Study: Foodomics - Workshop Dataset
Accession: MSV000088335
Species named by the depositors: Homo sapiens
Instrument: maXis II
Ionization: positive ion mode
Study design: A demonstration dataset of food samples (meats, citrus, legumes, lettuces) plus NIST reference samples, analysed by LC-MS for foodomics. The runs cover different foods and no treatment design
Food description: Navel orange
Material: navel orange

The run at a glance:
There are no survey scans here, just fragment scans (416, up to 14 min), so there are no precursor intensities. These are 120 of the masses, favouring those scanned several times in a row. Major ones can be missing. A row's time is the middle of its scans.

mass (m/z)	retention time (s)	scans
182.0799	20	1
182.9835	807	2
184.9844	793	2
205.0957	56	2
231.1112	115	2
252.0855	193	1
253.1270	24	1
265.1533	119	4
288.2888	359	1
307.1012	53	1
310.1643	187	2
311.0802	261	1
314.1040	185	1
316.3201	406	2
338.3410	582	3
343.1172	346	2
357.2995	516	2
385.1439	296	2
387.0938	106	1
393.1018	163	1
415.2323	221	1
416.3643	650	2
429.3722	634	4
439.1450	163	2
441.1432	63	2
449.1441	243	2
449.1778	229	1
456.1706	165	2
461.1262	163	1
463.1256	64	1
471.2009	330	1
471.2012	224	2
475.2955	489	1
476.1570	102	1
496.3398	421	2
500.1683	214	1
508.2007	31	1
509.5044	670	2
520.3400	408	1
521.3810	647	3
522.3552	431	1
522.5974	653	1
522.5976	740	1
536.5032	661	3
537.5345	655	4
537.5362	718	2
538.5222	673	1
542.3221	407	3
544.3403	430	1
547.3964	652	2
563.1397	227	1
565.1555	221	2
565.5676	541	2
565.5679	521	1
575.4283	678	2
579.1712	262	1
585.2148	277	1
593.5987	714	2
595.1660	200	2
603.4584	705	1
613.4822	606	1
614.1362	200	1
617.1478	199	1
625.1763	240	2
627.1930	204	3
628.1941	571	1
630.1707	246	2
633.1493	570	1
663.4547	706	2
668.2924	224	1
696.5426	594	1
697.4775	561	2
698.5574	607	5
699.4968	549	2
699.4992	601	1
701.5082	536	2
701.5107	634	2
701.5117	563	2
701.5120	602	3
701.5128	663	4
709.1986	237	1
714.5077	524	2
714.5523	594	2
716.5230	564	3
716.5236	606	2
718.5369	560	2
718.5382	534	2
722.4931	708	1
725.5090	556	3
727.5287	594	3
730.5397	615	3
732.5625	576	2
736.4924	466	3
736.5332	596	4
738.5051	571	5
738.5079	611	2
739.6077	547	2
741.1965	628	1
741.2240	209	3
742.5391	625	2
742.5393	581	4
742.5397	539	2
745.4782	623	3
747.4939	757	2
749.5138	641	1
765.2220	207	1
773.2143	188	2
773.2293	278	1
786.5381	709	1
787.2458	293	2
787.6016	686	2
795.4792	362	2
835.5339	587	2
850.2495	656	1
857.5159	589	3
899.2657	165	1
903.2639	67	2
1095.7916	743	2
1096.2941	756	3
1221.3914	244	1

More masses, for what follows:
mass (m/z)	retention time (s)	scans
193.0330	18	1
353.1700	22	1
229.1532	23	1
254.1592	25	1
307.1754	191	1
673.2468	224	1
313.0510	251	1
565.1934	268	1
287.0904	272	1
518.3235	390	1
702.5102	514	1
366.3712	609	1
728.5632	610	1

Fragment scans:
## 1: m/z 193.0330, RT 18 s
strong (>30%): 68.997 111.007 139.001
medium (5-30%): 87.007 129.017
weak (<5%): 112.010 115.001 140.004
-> Neutral formula C6H8O7 ([M+H]+); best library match Citric acid, SMILES O=C(O)CC(O)(CC(=O)O)C(=O)O.

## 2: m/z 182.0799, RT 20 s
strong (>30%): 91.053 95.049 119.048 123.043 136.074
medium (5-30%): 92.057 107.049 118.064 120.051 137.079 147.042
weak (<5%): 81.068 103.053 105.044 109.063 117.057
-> C9H11NO3, seen as [M+H]+. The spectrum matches Tyrosine, NC(Cc1ccc(O)cc1)C(=O)O (MSI level 2). Alternative with the same formula: 3-Hydroxyphenylalanine (NC(Cc1cccc(O)c1)C(=O)O).

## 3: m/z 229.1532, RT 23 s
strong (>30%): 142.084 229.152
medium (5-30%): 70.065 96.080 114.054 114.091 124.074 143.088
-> [M]+ of C11H21N2O3; best candidate, uncertain: Tmap, CC(C(=O)N1CCCC1C(=O)[O-])[N+](C)(C)C.
Chance of each structure: Tmap, CC(C(=O)N1CCCC1C(=O)[O-])[N+](C)(C)C as [M]+ 0.68; C[N+](C)(C)CCC(=O)N1CCCC1C(=O)O as [M]+ (in silico) 0.03; none of these 0.29

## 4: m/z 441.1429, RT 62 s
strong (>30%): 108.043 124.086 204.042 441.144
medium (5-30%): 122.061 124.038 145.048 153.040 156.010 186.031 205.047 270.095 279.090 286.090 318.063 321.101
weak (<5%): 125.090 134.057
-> [M+H]+ of C18H24N4O7S, probably Cc1cc(C)nc(NS(=O)(=O)c2ccc(NC3OC(CO)C(O)C(O)C3O)cc2)n1.
Chance of each structure for C18H24N4O7S [M+H]+: Cc1cc(C)nc(NS(=O)(=O)c2ccc(NC3OC(CO)C(O)C(O)C3O)cc2)n1 0.75; none of these 0.25

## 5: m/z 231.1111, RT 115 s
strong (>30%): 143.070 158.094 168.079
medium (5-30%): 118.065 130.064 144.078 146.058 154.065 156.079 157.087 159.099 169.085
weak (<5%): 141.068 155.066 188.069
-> Tetrahydroharman-3-carboxylic acid, C13H14N2O2, [M+H]+, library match (level 2). SMILES OC(=O)C1Cc2c([nH]c3ccccc23)C(C)N1. Belongs to Alkaloids and derivatives > Harmala alkaloids.

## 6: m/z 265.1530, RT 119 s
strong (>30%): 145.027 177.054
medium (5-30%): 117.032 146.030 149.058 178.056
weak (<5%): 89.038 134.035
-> C14H20N2O3, seen as [M+H]+. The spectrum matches Feruloylputrescine, COc1cc(C=CC(=O)NCCCCN)ccc1O (MSI level 2).

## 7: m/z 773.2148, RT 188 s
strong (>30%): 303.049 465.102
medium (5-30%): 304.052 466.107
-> Tentatively CC1OC(OCC2OC(Oc3cc(O)c4c(=O)c(OC5OC(CO)C(O)C(O)C5O)c(-c5ccc(O)c(O)c5)oc4c3)C(O)C(O)C2O)C(O)C(O)C1O or a related isomer (C33H40O21, [M+H]+). Likely class: Flavonoids.

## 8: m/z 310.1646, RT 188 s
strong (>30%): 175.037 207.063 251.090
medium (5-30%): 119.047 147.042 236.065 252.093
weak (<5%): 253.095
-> [M]+, C16H24NO5, COc1cc(C=CC(=O)OCC[N+](C)(C)C)cc(OC)c1O, Sinapine [level 2]. Belongs to Phenylpropanoids and polyketides > Cinnamic acids and derivatives.

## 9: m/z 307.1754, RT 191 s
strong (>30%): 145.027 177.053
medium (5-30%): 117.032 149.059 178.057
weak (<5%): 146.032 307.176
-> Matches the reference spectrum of Feruloyl agmatine. Formula C15H22N4O3, ion [M+H]+, structure COc1cc(C=CC(=O)NCCCCN=C(N)N)ccc1O.

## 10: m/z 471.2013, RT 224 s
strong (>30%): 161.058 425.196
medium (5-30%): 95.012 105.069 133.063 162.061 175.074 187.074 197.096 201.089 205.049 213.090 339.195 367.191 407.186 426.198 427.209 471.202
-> Level 3: C26H30O8 | [M+H]+ | Limonin or isomer | C1(=O)CC2C(C)(C)OC3CC(=O)OCC32C2CCC3(C)C(c4ccoc4)OC(=O)C4OC43C12C. Belongs to Lipids and lipid-like molecules / Prenol lipids.

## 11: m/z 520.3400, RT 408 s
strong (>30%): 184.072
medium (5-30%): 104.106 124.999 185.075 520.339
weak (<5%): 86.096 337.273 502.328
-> lysophosphatidylcholine; LPC 18:2; C26H50NO7P; [M+H]+.

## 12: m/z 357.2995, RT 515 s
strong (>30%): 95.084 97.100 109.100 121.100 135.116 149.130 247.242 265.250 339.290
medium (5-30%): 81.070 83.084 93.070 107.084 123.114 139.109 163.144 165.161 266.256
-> C21H40O4, seen as [M+H]+: MG 18:1. Double-bond position and branching are not determined.

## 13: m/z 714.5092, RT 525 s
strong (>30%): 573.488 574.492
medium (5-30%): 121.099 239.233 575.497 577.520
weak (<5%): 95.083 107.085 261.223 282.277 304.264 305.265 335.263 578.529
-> Lipid: PE 34:3 (C39H72NO8P, [M+H]+).

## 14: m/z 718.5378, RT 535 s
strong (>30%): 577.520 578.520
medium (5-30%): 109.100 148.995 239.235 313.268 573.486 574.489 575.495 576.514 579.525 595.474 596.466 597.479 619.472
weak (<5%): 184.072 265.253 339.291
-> phosphatidylethanolamine; PE 34:1; C39H76NO8P; [M+H]+.

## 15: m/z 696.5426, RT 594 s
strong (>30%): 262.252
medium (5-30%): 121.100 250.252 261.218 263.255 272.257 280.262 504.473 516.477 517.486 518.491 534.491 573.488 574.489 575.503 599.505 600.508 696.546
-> Losses from the precursor: C6H12O6 to 516.477. Tentatively the lipid HexCer 34:3;O2 (C40H73NO8, [M+H]+).

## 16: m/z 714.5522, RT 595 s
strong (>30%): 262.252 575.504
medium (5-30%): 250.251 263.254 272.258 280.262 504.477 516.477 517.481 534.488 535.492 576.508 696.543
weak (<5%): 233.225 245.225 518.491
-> Losses from the precursor: C6H12O6 to 534.488. Tentatively the lipid HexCer 34:2;O3 (C40H75NO9, [M+H]+).

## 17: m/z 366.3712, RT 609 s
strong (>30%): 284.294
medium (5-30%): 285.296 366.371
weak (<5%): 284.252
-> [M+H]+ of C24H47NO; probably N-cyclohexyloctadecanamide, CCCCCCCCCCCCCCCCCC(=O)NC1CCCCC1 or a near isomer.

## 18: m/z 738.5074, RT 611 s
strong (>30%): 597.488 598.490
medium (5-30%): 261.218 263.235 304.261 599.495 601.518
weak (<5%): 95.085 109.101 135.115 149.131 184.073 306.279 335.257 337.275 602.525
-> PE 36:5, C41H72NO8P, [M+H]+; phosphatidylethanolamine by its class-specific fragments.

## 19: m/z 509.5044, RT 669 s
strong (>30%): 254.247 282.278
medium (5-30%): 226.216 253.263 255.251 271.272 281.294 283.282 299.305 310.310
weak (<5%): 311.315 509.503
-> Tentatively N-[2-(tetradecanoylamino)ethyl]hexadecanamide, CCCCCCCCCCCCCCCC(=O)NCCNC(=O)CCCCCCCCCCCCC or a related isomer (C32H64N2O2, [M+H]+). Likely class: Fatty Acyls.

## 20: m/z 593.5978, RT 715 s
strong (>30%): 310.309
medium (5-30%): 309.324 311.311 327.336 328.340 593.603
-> Tentatively CCCCCCCCCCCCCCCCCC(=O)NCCNC(=O)CCCCCCCCCCCCCCCCC or a related isomer (C38H76N2O2, [M+H]+). Likely class: Fatty Acyls.

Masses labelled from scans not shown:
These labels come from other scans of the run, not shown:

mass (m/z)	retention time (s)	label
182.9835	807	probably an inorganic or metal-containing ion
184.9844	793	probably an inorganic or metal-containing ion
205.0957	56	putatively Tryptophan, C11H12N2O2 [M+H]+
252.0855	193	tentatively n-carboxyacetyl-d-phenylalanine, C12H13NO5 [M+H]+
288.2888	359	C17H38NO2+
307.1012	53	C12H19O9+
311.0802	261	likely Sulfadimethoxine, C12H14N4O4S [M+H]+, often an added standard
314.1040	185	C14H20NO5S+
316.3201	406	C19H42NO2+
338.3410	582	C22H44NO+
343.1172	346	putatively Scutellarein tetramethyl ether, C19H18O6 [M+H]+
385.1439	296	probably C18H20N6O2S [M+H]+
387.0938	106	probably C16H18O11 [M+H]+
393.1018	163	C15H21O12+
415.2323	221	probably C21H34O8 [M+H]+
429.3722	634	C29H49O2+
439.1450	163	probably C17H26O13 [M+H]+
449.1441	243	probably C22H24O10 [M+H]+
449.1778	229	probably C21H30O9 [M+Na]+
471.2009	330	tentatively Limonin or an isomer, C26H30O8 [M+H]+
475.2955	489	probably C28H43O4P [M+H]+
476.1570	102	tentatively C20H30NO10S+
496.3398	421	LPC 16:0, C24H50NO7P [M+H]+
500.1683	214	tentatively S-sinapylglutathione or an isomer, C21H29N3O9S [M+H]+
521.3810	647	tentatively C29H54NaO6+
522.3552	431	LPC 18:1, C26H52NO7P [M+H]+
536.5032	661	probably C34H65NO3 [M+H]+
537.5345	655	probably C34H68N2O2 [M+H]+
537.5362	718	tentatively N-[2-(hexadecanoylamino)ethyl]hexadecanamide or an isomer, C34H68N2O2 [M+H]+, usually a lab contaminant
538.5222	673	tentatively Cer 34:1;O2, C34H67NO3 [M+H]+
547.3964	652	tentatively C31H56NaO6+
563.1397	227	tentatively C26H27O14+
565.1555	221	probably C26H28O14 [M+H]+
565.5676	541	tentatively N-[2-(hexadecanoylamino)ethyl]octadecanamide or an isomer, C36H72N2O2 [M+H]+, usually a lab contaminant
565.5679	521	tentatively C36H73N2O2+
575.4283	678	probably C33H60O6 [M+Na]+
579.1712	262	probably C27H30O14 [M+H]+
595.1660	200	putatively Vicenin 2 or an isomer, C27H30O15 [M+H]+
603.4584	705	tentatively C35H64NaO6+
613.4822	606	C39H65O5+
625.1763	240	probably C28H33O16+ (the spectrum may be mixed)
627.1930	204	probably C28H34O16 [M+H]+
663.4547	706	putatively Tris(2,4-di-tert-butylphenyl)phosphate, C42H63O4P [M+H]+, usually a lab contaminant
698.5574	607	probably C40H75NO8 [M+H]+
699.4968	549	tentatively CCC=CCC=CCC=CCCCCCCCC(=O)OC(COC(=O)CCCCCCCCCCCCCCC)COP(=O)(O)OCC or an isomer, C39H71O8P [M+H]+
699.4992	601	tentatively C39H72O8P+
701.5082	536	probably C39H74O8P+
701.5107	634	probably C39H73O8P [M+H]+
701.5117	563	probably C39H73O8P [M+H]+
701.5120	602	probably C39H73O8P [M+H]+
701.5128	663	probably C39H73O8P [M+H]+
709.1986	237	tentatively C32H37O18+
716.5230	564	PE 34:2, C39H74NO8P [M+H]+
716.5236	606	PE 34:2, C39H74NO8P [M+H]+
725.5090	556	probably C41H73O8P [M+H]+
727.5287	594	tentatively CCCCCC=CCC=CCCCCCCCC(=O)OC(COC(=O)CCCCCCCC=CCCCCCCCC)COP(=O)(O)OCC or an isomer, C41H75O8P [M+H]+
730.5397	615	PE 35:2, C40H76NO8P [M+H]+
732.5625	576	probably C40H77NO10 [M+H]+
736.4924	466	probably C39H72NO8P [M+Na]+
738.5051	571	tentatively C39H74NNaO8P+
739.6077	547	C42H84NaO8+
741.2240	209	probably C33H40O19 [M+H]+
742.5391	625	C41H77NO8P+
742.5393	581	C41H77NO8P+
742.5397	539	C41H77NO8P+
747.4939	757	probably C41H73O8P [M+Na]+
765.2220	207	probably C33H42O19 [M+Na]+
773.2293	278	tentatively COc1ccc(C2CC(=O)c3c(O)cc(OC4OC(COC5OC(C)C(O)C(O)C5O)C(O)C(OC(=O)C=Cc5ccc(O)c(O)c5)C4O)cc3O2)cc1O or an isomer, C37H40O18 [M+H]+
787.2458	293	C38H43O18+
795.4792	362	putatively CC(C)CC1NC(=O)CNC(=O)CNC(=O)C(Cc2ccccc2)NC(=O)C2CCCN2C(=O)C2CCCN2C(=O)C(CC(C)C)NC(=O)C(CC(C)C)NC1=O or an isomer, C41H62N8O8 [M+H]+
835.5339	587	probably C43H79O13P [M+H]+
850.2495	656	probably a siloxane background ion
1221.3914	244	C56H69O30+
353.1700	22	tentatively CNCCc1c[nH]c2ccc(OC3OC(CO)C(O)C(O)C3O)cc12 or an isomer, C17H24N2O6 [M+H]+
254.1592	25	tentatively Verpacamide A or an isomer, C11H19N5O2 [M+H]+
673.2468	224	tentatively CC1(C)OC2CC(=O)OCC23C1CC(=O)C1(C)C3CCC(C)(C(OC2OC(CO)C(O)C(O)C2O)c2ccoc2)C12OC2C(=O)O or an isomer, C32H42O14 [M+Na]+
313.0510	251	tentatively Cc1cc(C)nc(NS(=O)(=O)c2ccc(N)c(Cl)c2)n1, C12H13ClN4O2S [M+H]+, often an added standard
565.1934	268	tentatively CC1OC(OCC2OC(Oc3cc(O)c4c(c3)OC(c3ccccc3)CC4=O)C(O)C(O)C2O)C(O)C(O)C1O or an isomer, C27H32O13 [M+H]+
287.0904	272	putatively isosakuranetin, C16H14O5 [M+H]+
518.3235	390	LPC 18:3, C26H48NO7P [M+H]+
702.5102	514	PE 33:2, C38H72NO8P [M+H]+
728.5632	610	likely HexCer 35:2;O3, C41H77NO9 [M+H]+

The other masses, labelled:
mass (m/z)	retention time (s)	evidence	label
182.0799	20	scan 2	putatively Tyrosine or an isomer, C9H11NO3 [M+H]+
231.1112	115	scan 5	putatively Tetrahydroharman-3-carboxylic acid, C13H14N2O2 [M+H]+
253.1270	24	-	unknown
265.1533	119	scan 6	putatively Feruloylputrescine, C14H20N2O3 [M+H]+
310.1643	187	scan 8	putatively Sinapine, C16H24NO5 [M]+
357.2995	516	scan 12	putatively MG 18:1, C21H40O4 [M+H]+
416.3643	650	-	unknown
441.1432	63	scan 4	likely Cc1cc(C)nc(NS(=O)(=O)c2ccc(NC3OC(CO)C(O)C(O)C3O)cc2)n1, C18H24N4O7S [M+H]+
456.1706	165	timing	probably [M+NH4]+ of the molecule that gives 439.1450 (C17H26O13)
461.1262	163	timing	probably [M+Na]+ of the molecule that gives 439.1450 (C17H26O13)
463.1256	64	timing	probably [M+Na]+ of the molecule that gives 441.1432 (C18H24N4O7S)
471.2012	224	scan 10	tentatively Limonin or an isomer, C26H30O8 [M+H]+
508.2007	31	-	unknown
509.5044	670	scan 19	tentatively N-[2-(tetradecanoylamino)ethyl]hexadecanamide or an isomer, C32H64N2O2 [M+H]+, usually a lab contaminant
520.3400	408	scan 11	LPC 18:2, C26H50NO7P [M+H]+
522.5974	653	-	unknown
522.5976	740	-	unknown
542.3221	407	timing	probably [M+Na]+ of the molecule that gives 520.3400 (LPC 18:2)
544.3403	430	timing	probably [M+Na]+ of the molecule that gives 522.3552 (LPC 18:1)
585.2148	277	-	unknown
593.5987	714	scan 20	tentatively CCCCCCCCCCCCCCCCCC(=O)NCCNC(=O)CCCCCCCCCCCCCCCCC or an isomer, C38H76N2O2 [M+H]+, usually a lab contaminant
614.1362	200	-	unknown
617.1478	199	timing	probably [M+Na]+ of the molecule that gives 595.1660 (putatively Vicenin 2 or an isomer)
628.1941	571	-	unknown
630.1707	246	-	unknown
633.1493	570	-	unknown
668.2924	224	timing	probably [M+NH4]+ of the molecule that gives 673.2468 (C32H42O14)
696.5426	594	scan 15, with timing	tentatively HexCer 34:3;O2, C40H73NO8 [M+H]+, though it may just be [M+H-H2O]+ of the molecule that gives 714.5523 (tentatively HexCer 34:2;O3)
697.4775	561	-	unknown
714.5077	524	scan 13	PE 34:3, C39H72NO8P [M+H]+
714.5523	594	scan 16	tentatively HexCer 34:2;O3, C40H75NO9 [M+H]+
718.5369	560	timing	probably [M+NH4]+ of the molecule that gives 701.5117 (C39H73O8P)
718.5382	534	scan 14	PE 34:1, C39H76NO8P [M+H]+
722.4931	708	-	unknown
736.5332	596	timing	probably [M+Na]+ of the molecule that gives 714.5523 (tentatively HexCer 34:2;O3)
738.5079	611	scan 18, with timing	PE 36:5, C41H72NO8P [M+H]+, though it may just be [M+Na]+ of the molecule that gives 716.5236 (PE 34:2)
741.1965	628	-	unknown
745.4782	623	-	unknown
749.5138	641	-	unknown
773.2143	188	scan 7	tentatively CC1OC(OCC2OC(Oc3cc(O)c4c(=O)c(OC5OC(CO)C(O)C(O)C5O)c(-c5ccc(O)c(O)c5)oc4c3)C(O)C(O)C2O)C(O)C(O)C1O or an isomer, C33H40O21 [M+H]+
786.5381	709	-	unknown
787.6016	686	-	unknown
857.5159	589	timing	probably [M+Na]+ of the molecule that gives 835.5339 (C43H79O13P)
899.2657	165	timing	probably [2M+Na]+ of the molecule that gives 439.1450 (C17H26O13)
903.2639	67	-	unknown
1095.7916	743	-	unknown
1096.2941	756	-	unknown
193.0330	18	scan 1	putatively Citric acid, C6H8O7 [M+H]+
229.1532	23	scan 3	tentatively Tmap, C11H21N2O3 [M]+
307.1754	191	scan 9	putatively Feruloyl agmatine, C15H22N4O3 [M+H]+
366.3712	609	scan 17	likely N-cyclohexyloctadecanamide or an isomer, C24H47NO [M+H]+, usually a lab contaminant

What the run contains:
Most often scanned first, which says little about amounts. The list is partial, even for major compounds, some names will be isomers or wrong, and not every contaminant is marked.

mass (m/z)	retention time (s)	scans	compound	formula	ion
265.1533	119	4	putatively Feruloylputrescine	C14H20N2O3	[M+H]+
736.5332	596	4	tentatively HexCer 34:2;O3	C40H75NO9	probably [M+Na]+
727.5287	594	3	tentatively CCCCCC=CCC=CCCCCCCCC(=O)OC(COC(=O)CCCCCCCC=CCCCCCCCC)COP(=O)(O)OCC or an isomer	C41H75O8P	[M+H]+
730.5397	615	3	PE 35:2	C40H76NO8P	[M+H]+
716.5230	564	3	PE 34:2	C39H74NO8P	[M+H]+
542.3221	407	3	LPC 18:2	C26H50NO7P	probably [M+Na]+
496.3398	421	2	LPC 16:0	C24H50NO7P	[M+H]+
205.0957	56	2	putatively Tryptophan	C11H12N2O2	[M+H]+
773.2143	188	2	tentatively CC1OC(OCC2OC(Oc3cc(O)c4c(=O)c(OC5OC(CO)C(O)C(O)C5O)c(-c5ccc(O)c(O)c5)oc4c3)C(O)C(O)C2O)C(O)C(O)C1O or an isomer	C33H40O21	[M+H]+
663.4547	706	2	putatively Tris(2,4-di-tert-butylphenyl)phosphate, usually a lab contaminant	C42H63O4P	[M+H]+
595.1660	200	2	putatively Vicenin 2 or an isomer	C27H30O15	[M+H]+
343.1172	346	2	putatively Scutellarein tetramethyl ether	C19H18O6	[M+H]+
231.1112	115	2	putatively Tetrahydroharman-3-carboxylic acid	C13H14N2O2	[M+H]+
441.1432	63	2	likely Cc1cc(C)nc(NS(=O)(=O)c2ccc(NC3OC(CO)C(O)C(O)C3O)cc2)n1	C18H24N4O7S	[M+H]+
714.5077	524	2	PE 34:3	C39H72NO8P	[M+H]+
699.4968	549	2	tentatively CCC=CCC=CCC=CCCCCCCCC(=O)OC(COC(=O)CCCCCCCCCCCCCCC)COP(=O)(O)OCC or an isomer	C39H71O8P	[M+H]+
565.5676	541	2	tentatively N-[2-(hexadecanoylamino)ethyl]octadecanamide or an isomer, usually a lab contaminant	C36H72N2O2	[M+H]+
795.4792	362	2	putatively CC(C)CC1NC(=O)CNC(=O)CNC(=O)C(Cc2ccccc2)NC(=O)C2CCCN2C(=O)C2CCCN2C(=O)C(CC(C)C)NC(=O)C(CC(C)C)NC1=O or an isomer	C41H62N8O8	[M+H]+
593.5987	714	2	tentatively CCCCCCCCCCCCCCCCCC(=O)NCCNC(=O)CCCCCCCCCCCCCCCCC or an isomer, usually a lab contaminant	C38H76N2O2	[M+H]+
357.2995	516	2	putatively MG 18:1	C21H40O4	[M+H]+
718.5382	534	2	PE 34:1	C39H76NO8P	[M+H]+
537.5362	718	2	tentatively N-[2-(hexadecanoylamino)ethyl]hexadecanamide or an isomer, usually a lab contaminant	C34H68N2O2	[M+H]+
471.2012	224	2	tentatively Limonin or an isomer	C26H30O8	[M+H]+
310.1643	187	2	putatively Sinapine	C16H24NO5	[M]+
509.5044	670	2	tentatively N-[2-(tetradecanoylamino)ethyl]hexadecanamide or an isomer, usually a lab contaminant	C32H64N2O2	[M+H]+
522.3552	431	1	LPC 18:1	C26H52NO7P	[M+H]+
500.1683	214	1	tentatively S-sinapylglutathione or an isomer	C21H29N3O9S	[M+H]+
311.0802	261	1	likely Sulfadimethoxine, often an added standard	C12H14N4O4S	[M+H]+
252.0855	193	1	tentatively n-carboxyacetyl-d-phenylalanine	C12H13NO5	[M+H]+
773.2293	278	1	tentatively COc1ccc(C2CC(=O)c3c(O)cc(OC4OC(COC5OC(C)C(O)C(O)C5O)C(O)C(OC(=O)C=Cc5ccc(O)c(O)c5)C4O)cc3O2)cc1O or an isomer	C37H40O18	[M+H]+
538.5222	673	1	tentatively Cer 34:1;O2	C34H67NO3	[M+H]+
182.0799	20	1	putatively Tyrosine or an isomer	C9H11NO3	[M+H]+
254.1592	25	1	tentatively Verpacamide A or an isomer	C11H19N5O2	[M+H]+
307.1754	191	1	putatively Feruloyl agmatine	C15H22N4O3	[M+H]+
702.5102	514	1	PE 33:2	C38H72NO8P	[M+H]+
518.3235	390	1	LPC 18:3	C26H48NO7P	[M+H]+
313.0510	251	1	tentatively Cc1cc(C)nc(NS(=O)(=O)c2ccc(N)c(Cl)c2)n1, often an added standard	C12H13ClN4O2S	[M+H]+
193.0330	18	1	putatively Citric acid	C6H8O7	[M+H]+
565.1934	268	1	tentatively CC1OC(OCC2OC(Oc3cc(O)c4c(c3)OC(c3ccccc3)CC4=O)C(O)C(O)C2O)C(O)C(O)C1O or an isomer	C27H32O13	[M+H]+
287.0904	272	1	putatively isosakuranetin	C16H14O5	[M+H]+
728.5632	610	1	likely HexCer 35:2;O3	C41H77NO9	[M+H]+
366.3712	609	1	likely N-cyclohexyloctadecanamide or an isomer, usually a lab contaminant	C24H47NO	[M+H]+
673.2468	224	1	tentatively CC1(C)OC2CC(=O)OCC23C1CC(=O)C1(C)C3CCC(C)(C(OC2OC(CO)C(O)C(O)C2O)c2ccoc2)C12OC2C(=O)O or an isomer	C32H42O14	[M+Na]+
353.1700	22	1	tentatively CNCCc1c[nH]c2ccc(OC3OC(CO)C(O)C(O)C3O)cc12 or an isomer	C17H24N2O6	[M+H]+
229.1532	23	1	tentatively Tmap	C11H21N2O3	[M]+